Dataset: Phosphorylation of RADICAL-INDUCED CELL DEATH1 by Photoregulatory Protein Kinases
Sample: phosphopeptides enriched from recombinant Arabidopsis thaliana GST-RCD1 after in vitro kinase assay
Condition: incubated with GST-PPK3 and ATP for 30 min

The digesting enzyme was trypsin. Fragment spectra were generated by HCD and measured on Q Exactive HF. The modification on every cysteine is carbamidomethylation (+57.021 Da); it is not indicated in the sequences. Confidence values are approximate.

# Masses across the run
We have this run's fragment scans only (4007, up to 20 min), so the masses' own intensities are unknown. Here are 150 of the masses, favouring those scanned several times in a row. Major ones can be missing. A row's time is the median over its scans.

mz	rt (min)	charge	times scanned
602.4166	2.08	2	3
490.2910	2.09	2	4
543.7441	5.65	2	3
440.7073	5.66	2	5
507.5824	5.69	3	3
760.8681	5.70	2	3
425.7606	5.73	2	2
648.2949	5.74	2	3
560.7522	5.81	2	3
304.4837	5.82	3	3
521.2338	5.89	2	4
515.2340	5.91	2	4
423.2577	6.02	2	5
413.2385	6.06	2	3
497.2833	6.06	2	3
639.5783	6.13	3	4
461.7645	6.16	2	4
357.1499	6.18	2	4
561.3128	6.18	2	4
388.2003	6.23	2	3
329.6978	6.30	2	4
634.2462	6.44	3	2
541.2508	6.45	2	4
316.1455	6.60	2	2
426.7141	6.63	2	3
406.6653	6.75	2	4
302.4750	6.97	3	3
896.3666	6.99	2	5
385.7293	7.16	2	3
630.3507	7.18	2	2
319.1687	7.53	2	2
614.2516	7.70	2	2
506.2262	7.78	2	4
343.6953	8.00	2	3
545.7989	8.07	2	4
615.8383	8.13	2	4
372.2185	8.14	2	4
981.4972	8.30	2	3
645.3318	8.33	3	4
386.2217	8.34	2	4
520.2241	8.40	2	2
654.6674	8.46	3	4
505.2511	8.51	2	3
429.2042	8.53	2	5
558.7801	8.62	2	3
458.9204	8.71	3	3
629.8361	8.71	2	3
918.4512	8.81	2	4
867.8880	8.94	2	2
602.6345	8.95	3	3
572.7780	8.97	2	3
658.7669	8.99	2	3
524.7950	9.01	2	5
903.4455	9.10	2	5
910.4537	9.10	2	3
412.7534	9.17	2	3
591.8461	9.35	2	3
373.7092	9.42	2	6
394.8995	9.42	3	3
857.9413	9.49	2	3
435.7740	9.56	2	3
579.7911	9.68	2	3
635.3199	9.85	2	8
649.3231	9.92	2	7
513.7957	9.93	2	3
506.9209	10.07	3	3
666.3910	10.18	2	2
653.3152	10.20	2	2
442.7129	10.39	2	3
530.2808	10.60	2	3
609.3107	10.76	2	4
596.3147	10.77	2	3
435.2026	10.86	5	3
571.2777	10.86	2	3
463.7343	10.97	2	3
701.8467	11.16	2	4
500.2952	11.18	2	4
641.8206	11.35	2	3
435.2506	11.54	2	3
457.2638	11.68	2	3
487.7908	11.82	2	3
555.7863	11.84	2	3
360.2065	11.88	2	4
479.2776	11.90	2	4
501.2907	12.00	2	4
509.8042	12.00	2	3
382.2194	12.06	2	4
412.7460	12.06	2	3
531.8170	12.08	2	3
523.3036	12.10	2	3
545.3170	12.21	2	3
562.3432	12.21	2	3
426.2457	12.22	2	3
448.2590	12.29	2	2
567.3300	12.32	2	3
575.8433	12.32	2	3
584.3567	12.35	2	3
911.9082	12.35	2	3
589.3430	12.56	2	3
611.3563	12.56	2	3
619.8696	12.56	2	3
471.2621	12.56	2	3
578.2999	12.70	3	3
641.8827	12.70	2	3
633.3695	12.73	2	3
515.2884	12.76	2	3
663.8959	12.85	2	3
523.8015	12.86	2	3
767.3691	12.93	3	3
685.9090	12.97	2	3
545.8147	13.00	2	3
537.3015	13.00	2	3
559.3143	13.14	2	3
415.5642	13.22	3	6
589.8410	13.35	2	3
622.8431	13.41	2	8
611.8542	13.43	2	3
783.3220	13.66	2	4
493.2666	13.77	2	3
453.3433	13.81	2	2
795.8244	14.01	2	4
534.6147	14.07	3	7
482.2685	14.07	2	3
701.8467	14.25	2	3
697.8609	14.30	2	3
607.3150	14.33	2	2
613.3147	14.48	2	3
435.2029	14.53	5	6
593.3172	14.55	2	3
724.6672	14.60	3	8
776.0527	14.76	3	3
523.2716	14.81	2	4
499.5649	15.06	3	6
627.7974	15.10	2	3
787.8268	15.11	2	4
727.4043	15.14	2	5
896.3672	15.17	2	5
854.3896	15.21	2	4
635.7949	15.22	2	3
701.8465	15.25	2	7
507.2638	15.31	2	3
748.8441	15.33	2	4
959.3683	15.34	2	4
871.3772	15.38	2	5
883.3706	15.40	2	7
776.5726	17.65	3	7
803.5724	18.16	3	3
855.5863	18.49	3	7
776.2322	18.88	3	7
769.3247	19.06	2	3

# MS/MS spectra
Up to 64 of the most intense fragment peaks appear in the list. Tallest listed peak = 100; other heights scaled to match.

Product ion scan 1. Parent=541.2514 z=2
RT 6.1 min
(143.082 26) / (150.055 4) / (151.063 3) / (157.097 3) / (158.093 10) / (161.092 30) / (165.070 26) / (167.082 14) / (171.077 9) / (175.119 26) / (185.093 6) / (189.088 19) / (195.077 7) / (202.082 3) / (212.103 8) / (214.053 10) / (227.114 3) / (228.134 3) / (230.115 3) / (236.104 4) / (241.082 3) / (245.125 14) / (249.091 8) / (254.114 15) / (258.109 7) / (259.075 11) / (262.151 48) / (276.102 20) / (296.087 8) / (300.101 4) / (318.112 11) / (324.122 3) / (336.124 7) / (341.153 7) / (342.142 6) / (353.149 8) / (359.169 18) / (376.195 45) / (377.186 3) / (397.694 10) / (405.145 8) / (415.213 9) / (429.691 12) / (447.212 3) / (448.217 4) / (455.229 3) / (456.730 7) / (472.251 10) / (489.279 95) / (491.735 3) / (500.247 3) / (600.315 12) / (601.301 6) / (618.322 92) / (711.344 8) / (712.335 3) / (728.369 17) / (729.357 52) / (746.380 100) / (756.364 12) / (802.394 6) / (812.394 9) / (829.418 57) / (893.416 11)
Assigned peaks: 158.093 is y1-NH3+, 161.092 is a2+, 171.077 is b2-H2O+, 175.119 is y1+, 189.088 is b2+, 202.082 is internal NS, 228.134 is internal LN, 230.115 is internal QE-CO, 245.125 is y2-NH3+, 249.091 is internal TM(+15.99), 258.109 is internal QE, 262.151 is y2+, 276.102 is internal M(+15.99)Q, 318.112 is b3-H2O+, 336.124 is b3+, 359.169 is y3-NH3+, 376.195 is y3+, 405.145 is internal M(+15.99)QE, 415.213 is y7-CH4SO++, 447.212 is y7++, 472.251 is y4-NH3+, 489.279 is y4+, 600.315 is y5-H2O+, 601.301 is y5-NH3+, 618.322 is y5+, 728.369 is y6-H2O+, 729.357 is y6-NH3+, 746.380 is y6+, 829.418 is y7-CH4SO+, 893.416 is y7+
Interpretation: STM(+15.99)QELNSR
How sure: 99%
Runners-up: none found

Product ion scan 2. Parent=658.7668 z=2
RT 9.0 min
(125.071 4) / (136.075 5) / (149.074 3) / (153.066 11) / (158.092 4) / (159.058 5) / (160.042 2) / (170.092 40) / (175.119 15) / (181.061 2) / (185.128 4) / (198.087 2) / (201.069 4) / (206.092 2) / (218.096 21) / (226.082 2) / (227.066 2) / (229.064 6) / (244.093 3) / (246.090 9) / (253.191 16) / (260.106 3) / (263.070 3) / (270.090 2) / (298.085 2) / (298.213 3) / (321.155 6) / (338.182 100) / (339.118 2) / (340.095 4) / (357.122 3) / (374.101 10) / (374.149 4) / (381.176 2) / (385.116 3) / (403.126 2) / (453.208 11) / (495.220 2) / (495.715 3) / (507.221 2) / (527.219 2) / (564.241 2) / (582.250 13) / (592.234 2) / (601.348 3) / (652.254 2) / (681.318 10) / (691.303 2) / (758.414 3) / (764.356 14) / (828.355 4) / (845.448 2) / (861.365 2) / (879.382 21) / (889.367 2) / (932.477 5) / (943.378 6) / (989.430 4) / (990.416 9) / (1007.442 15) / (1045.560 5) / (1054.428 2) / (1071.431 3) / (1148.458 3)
Assigned peaks: 136.075 is imm. Y, 158.092 is y1-NH3+, 175.119 is y1+, 218.096 is a2+, 229.064 is b2-NH3+, 244.093 is internal QD, 246.090 is b2+, 260.106 is internal MQ, 263.070 is internal DM(+15.99), 321.155 is y2-NH3+, 338.182 is y2+, 357.122 is b3-NH3+, 374.149 is b3+, 453.208 is y3+, 527.219 is y8-H2O++, 564.241 is y4-H2O+, 582.250 is y4+, 681.318 is y5+, 764.356 is y6-CH4SO+, 828.355 is y6+, 879.382 is y7-CH4SO+, 943.378 is y7+, 1007.442 is y8-CH4SO+, 1071.431 is y8+
Interpretation: NMQDM(+15.99)VEDYR
How sure: 99%
Runners-up: none found

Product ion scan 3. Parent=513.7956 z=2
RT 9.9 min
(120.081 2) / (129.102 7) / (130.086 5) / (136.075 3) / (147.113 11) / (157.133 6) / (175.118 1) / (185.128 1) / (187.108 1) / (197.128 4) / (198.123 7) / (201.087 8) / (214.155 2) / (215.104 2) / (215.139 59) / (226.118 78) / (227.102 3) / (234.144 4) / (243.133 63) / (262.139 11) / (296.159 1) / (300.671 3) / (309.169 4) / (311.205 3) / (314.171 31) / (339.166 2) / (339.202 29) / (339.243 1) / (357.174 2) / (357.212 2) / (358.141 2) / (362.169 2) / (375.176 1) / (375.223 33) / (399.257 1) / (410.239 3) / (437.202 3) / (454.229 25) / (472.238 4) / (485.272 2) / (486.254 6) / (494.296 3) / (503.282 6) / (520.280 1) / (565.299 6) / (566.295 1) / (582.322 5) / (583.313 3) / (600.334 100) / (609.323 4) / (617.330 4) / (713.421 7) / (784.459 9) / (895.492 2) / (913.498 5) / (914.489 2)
Assigned peaks: 129.102 is y1-H2O+, 130.086 is y1-NH3+, 147.113 is y1+, 157.133 is internal AI-CO, 185.128 is internal AI, 198.123 is internal PQ-CO, 201.087 is internal EA, 215.139 is a2+, 226.118 is internal PQ, 243.133 is b2+, 262.139 is y2+, 296.159 is b3-H2O+, 300.671 is y5++, 314.171 is b3+, 339.202 is internal IPQ, 357.174 is internal QID, 357.212 is y6++, 375.223 is y3+, 410.239 is internal AIPQ, 454.229 is internal PQID, 485.272 is y4-H2O+, 486.254 is y4-NH3+, 503.282 is y4+, 582.322 is y5-H2O+, 583.313 is y5-NH3+, 600.334 is y5+, 713.421 is y6+, 784.459 is y7+, 895.492 is y8-H2O+, 913.498 is y8+
Interpretation: IEAIPQIDK
How sure: 99%
Runners-up: none found

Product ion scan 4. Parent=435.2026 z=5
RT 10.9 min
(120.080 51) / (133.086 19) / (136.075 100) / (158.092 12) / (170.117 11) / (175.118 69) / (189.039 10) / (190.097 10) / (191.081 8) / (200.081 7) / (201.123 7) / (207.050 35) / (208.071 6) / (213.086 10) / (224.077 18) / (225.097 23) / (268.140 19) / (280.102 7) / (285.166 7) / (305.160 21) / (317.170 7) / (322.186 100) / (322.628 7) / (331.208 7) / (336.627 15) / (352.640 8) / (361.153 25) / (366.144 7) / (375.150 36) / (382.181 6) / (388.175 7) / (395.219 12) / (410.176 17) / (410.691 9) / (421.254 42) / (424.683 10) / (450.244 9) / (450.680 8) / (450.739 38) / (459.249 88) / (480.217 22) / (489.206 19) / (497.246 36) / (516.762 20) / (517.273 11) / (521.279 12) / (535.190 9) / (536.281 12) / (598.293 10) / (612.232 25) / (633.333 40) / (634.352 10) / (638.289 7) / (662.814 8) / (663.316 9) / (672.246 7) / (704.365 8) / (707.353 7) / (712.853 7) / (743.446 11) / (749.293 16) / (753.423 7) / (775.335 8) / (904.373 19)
Assigned peaks: 120.080 is imm. F, 136.075 is imm. Y, 158.092 is y1-NH3+, 175.118 is y1+, 213.086 is internal PD, 225.097 is internal SH, 285.166 is internal QR, 305.160 is y2-NH3+, 317.170 is y5++, 322.186 is y2+, 366.144 is b7-H2O++, 375.150 is b7++, 395.219 is y6++, 410.176 is internal HSGQ, 421.254 is y3+, 424.683 is b8++, 450.244 is y7-H2O++, 450.739 is y7-NH3++, 459.249 is y7++, 489.206 is b9++, 497.246 is internal DQRP, 516.762 is y8++, 536.281 is y4+, 598.293 is y9++, 612.232 is b6+, 633.333 is y5+, 662.814 is y10++, 663.316 is y10++ M+1, 749.293 is b7+
Interpretation: DSHSGQHVEYDQRPDVFR
How sure: 99%
Runners-up: none found

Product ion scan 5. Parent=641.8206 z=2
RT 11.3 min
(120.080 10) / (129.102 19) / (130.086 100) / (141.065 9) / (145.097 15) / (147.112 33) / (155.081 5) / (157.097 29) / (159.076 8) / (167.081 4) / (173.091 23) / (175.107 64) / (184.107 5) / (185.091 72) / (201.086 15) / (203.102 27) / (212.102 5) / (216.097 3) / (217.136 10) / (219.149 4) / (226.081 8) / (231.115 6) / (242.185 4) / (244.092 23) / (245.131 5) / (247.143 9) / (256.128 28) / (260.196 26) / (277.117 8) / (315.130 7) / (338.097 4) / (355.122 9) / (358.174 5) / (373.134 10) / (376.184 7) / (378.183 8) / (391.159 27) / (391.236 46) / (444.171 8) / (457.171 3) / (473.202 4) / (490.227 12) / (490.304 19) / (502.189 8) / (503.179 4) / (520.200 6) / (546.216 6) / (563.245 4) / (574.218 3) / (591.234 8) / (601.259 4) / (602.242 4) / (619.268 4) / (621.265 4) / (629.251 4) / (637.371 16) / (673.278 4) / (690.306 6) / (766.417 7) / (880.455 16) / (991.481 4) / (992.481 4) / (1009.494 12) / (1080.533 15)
Assigned peaks: 120.080 is imm. F, 129.102 is y1-H2O+, 130.086 is y1-NH3+, 145.097 is internal TA-CO, 147.112 is y1+, 155.081 is internal TA-H2O, 173.091 is internal TA, 175.107 is a2+, 185.091 is b2-H2O+, 201.086 is internal AE, 203.102 is b2+, 216.097 is internal EN-CO, 217.136 is internal ML-CO, 219.149 is internal FV-CO, 226.081 is internal EN-H2O, 231.115 is internal VM, 242.185 is y2-H2O+, 244.092 is internal EN, 245.131 is internal ML, 247.143 is internal FV, 256.128 is b3-H2O+, 260.196 is y2+, 277.117 is internal EF, 315.130 is internal AEN, 355.122 is internal ENE-H2O, 358.174 is internal EFV-H2O, 373.134 is internal ENE, 376.184 is internal EFV, 378.183 is internal FVM, 391.159 is internal NEF, 391.236 is y3+, 444.171 is internal AENE, 490.227 is internal NEFV, 490.304 is y4+, 520.200 is internal ENEF, 637.371 is y5+, 766.417 is y6+, 880.455 is y7+, 991.481 is y8-H2O+, 992.481 is y8-H2O+ M+1, 1009.494 is y8+, 1080.533 is y9+
Interpretation: TTAENEFVMLK
How sure: 99%
Runners-up: none found

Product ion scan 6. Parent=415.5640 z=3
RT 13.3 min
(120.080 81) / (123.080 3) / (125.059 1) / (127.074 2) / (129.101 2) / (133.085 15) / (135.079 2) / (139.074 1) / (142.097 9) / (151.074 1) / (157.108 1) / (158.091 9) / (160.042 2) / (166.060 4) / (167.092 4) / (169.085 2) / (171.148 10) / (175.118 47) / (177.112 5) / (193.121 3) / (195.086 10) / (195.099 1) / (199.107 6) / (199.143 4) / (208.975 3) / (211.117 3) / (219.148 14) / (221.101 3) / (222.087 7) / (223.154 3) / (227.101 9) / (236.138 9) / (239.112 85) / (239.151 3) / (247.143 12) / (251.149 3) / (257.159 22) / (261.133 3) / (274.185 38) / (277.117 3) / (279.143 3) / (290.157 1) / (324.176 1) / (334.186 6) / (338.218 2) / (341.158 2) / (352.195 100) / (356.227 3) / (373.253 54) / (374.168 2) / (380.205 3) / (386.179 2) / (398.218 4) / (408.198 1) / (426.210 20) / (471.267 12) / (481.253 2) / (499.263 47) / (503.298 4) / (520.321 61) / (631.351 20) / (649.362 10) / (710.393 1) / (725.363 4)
Assigned peaks: 120.080 is imm. F, 157.108 is y1-H2O+, 158.091 is y1-NH3+, 171.148 is internal VV-CO, 175.118 is y1+, 199.107 is internal PE-CO, 199.143 is internal VV, 211.117 is a2+, 219.148 is internal FV-CO, 221.101 is b2-H2O+, 223.154 is internal HI-CO, 227.101 is internal PE, 239.112 is b2+, 247.143 is internal FV, 251.149 is internal HI, 257.159 is y2-NH3+, 274.185 is y2+, 277.117 is internal EF, 334.186 is b3-H2O+, 352.195 is b3+, 356.227 is y3-NH3+, 373.253 is y3+, 374.168 is internal FPE, 398.218 is internal HIF, 471.267 is a4+, 481.253 is b4-H2O+, 499.263 is b4+, 503.298 is y4-NH3+, 520.321 is y4+, 631.351 is y5-H2O+, 649.362 is y5+, 725.363 is b6+
Interpretation: THIFPEFVVR
How sure: 99%
Runners-up: none found

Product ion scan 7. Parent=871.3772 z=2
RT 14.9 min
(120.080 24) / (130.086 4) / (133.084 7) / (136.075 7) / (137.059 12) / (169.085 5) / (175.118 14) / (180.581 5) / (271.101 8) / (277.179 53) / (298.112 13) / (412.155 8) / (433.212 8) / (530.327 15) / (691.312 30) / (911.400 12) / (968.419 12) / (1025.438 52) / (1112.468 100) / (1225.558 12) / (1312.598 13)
Assigned peaks: 136.075 is imm. Y, 175.118 is y1+, 298.112 is b5-H2O+, 412.155 is b7-H2O+, 433.212 is y5+, 691.312 is y9+, 911.400 is y11+, 968.419 is y12+, 1025.438 is y13+, 1112.468 is y14+, 1225.558 is y15+, 1312.598 is y16+
Interpretation: GGSGGGGSISGGGYGSGGGSGGR
How sure: 90%
Runners-up: none found

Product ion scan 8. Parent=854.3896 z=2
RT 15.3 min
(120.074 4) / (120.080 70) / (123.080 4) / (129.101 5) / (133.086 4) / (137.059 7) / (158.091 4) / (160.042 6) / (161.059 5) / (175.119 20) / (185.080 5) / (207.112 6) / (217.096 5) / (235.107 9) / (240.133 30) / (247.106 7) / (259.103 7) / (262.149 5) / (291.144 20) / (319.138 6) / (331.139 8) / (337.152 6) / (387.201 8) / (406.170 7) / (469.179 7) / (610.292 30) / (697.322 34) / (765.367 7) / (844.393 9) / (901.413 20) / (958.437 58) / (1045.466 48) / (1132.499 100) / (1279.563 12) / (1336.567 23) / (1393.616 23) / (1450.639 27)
Assigned peaks: 120.080 is imm. F, 158.091 is y1-NH3+, 175.119 is y1+, 207.112 is internal FS-CO, 217.096 is internal FS-H2O, 235.107 is internal FS, 240.133 is b3-H2O+, 262.149 is y2+, 319.138 is internal GGGF, 610.292 is y6+, 697.322 is y7+, 844.393 is y8+, 901.413 is y9+, 958.437 is y10+, 1045.466 is y11+, 1132.499 is y12+, 1279.563 is y13+, 1393.616 is y15+, 1450.639 is y16+
Interpretation: GSLGGGFSSGGFSGGSFSR
How sure: 99%
Runners-up: none found

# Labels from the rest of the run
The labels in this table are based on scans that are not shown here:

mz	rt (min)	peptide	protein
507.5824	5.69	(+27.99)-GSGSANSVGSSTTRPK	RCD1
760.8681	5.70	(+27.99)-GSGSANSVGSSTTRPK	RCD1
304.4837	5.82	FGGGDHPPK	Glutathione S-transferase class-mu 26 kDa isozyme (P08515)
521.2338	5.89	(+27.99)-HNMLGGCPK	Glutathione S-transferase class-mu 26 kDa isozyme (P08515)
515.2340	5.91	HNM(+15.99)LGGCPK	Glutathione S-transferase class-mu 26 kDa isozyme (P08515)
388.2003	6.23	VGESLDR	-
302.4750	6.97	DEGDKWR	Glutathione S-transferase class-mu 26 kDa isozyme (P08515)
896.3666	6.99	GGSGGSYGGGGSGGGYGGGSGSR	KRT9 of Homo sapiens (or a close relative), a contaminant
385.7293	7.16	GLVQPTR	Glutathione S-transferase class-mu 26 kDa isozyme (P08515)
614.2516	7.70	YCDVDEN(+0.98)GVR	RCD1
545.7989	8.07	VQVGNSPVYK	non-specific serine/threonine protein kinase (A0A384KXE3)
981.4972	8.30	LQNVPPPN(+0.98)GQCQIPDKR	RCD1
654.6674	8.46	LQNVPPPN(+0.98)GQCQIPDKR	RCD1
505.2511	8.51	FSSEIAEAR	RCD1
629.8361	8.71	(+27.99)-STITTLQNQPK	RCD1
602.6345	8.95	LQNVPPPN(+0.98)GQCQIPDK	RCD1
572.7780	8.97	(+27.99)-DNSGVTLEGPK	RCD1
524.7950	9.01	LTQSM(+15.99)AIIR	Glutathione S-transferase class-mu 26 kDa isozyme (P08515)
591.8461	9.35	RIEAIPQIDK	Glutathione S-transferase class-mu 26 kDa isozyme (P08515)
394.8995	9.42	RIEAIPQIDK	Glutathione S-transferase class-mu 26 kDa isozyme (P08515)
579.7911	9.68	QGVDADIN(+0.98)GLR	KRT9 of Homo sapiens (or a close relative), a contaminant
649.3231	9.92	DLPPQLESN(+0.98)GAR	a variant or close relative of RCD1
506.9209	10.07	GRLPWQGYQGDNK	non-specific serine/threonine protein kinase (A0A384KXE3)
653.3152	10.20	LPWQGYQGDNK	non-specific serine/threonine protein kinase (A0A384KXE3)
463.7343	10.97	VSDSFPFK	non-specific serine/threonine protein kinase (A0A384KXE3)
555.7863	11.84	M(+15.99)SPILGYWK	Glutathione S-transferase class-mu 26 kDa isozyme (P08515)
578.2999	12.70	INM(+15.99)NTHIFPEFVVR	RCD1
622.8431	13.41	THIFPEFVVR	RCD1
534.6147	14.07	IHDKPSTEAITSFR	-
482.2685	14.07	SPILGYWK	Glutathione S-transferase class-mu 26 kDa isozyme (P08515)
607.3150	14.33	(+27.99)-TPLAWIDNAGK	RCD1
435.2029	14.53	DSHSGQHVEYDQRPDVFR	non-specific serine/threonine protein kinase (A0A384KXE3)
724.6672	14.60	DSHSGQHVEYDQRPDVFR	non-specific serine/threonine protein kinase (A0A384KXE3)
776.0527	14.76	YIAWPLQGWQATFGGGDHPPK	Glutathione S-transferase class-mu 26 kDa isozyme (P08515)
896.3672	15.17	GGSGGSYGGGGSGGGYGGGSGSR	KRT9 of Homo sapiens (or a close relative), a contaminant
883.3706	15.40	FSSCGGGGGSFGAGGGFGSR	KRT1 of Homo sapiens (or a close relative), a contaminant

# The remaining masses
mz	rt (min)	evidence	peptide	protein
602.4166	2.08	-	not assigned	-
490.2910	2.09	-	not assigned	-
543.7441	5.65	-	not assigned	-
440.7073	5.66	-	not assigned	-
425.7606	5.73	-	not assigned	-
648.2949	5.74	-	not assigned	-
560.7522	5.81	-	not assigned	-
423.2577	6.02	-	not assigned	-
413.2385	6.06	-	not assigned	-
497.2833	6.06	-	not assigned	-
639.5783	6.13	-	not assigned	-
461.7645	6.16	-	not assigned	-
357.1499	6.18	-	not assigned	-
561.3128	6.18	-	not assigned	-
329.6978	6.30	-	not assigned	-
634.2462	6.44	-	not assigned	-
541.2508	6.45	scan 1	STM(+15.99)QELNSR	KRT9 of Homo sapiens (or a close relative), a contaminant
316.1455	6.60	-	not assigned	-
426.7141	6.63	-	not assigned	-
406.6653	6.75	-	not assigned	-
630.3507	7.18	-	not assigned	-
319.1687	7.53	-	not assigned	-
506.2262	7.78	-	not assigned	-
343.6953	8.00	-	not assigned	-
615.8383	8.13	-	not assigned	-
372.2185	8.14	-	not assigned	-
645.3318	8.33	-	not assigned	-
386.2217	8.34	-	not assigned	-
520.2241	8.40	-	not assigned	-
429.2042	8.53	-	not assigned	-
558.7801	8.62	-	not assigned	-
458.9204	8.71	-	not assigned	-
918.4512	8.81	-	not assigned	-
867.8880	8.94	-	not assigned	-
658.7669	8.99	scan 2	NMQDM(+15.99)VEDYR	KRT1 of Homo sapiens (or a close relative), a contaminant
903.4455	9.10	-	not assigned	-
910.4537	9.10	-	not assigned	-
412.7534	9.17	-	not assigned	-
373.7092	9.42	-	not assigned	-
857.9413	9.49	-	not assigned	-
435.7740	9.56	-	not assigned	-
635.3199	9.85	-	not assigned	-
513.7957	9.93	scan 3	IEAIPQIDK	Glutathione S-transferase class-mu 26 kDa isozyme (P08515)
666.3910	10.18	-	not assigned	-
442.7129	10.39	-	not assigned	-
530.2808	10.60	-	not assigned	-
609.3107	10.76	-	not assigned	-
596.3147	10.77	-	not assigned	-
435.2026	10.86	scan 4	DSHSGQHVEYDQRPDVFR	non-specific serine/threonine protein kinase (A0A384KXE3)
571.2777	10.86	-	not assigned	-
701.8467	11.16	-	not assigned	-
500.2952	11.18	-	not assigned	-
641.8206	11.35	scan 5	TTAENEFVMLK	KRT5 of Homo sapiens (or a close relative), a contaminant
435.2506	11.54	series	probably an ethoxylated polymer, in a series with steps of C2H4O	-
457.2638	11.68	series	probably an ethoxylated polymer, in a series with steps of C2H4O	-
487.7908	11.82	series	probably an ethoxylated polymer, in a series with steps of C2H4O	-
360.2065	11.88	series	probably an ethoxylated polymer, in a series with steps of C2H4O	-
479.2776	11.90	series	probably an ethoxylated polymer, in a series with steps of C2H4O	-
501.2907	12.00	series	probably an ethoxylated polymer, in a series with steps of C2H4O	-
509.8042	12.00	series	probably an ethoxylated polymer, in a series with steps of C2H4O	-
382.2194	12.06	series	probably an ethoxylated polymer, in a series with steps of C2H4O	-
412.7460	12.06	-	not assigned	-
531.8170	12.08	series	probably an ethoxylated polymer, in a series with steps of C2H4O	-
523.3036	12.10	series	probably an ethoxylated polymer, in a series with steps of C2H4O	-
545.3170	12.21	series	probably an ethoxylated polymer, in a series with steps of C2H4O	-
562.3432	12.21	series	probably an ethoxylated polymer, in a series with steps of C2H4O	-
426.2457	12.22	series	probably an ethoxylated polymer, in a series with steps of C2H4O	-
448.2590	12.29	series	probably an ethoxylated polymer, in a series with steps of C2H4O	-
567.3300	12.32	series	probably an ethoxylated polymer, in a series with steps of C2H4O	-
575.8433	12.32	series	probably an ethoxylated polymer, in a series with steps of C2H4O	-
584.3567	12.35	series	probably an ethoxylated polymer, in a series with steps of C2H4O	-
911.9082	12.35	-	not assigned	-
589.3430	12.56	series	probably an ethoxylated polymer, in a series with steps of C2H4O	-
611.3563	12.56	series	probably an ethoxylated polymer, in a series with steps of C2H4O	-
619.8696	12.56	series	probably an ethoxylated polymer, in a series with steps of C2H4O	-
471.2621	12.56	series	probably an ethoxylated polymer, in a series with steps of C2H4O	-
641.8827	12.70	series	probably an ethoxylated polymer, in a series with steps of C2H4O	-
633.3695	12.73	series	probably an ethoxylated polymer, in a series with steps of C2H4O	-
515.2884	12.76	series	probably an ethoxylated polymer, in a series with steps of C2H4O	-
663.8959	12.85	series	probably an ethoxylated polymer, in a series with steps of C2H4O	-
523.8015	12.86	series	probably an ethoxylated polymer, in a series with steps of C2H4O	-
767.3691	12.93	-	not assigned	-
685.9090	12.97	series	probably an ethoxylated polymer, in a series with steps of C2H4O	-
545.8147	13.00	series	probably an ethoxylated polymer, in a series with steps of C2H4O	-
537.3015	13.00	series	probably an ethoxylated polymer, in a series with steps of C2H4O	-
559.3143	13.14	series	probably an ethoxylated polymer, in a series with steps of C2H4O	-
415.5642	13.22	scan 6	THIFPEFVVR	RCD1
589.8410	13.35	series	probably an ethoxylated polymer, in a series with steps of C2H4O	-
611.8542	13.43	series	probably an ethoxylated polymer, in a series with steps of C2H4O	-
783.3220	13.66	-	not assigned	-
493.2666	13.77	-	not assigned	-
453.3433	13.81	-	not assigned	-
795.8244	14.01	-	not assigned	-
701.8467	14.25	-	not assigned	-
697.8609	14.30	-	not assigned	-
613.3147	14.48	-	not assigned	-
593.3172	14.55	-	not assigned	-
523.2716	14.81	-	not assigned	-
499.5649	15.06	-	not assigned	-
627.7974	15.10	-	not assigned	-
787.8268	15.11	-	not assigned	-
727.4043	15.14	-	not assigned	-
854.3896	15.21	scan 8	GSLGGGFSSGGFSGGSFSR	KRT10 of Homo sapiens (or a close relative), a contaminant
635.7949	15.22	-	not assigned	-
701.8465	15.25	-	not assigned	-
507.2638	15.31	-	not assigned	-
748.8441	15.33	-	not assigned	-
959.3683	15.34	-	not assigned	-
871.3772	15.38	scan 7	GGSGGGGSISGGGYGSGGGSGGR	KRT2 of Homo sapiens (or a close relative), a contaminant
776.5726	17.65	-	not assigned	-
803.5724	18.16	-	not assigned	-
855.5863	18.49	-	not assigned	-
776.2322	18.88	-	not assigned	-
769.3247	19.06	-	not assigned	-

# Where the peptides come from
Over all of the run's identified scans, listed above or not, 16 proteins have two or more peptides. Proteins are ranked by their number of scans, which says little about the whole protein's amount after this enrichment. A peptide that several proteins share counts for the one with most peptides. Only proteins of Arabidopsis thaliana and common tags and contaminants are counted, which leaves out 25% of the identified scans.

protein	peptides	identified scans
Inactive poly [ADP-ribose] polymerase RCD1 (RCD1, Q8RY59)	82	258
non-specific serine/threonine protein kinase (AXX17_At3g03350, A0A384KXE3)	62	184
Glutathione S-transferase class-mu 26 kDa isozyme (P08515, Schistosoma japonicum)	29	102
Keratin, type II cytoskeletal 1 (KRT1, P04264, Homo sapiens), a common contaminant	45	89
Keratin, type I cytoskeletal 9 (KRT9, P35527, Homo sapiens), a common contaminant	35	75
Keratin, type II cytoskeletal 2 epidermal (KRT2, P35908, Homo sapiens), a common contaminant	23	36
Keratin, type I cytoskeletal 10 (KRT10, P13645, Homo sapiens), a common contaminant	18	25
Hornerin (HRNR, Q86YZ3, Homo sapiens), a common contaminant	16	24
Keratin, type II cytoskeletal 5 (KRT5, P13647, Homo sapiens), a common contaminant	15	18
Trypsin (P00761, Sus scrofa), a common contaminant	11	17
Keratin, type I cytoskeletal 16 (KRT16, P08779, Homo sapiens), a common contaminant	10	11
Keratin, type I cytoskeletal 14 (KRT14, P02533, Homo sapiens), a common contaminant	6	7
Desmoglein-1 (DSG1, Q02413, Homo sapiens), a common contaminant	3	3
Keratin, type I cytoskeletal 17 (KRT17, Q04695, Homo sapiens), a common contaminant	2	2
Dermcidin (DCD, P81605, Homo sapiens), a common contaminant	2	2
Filaggrin-2 (FLG2, Q5D862, Homo sapiens), a common contaminant	2	2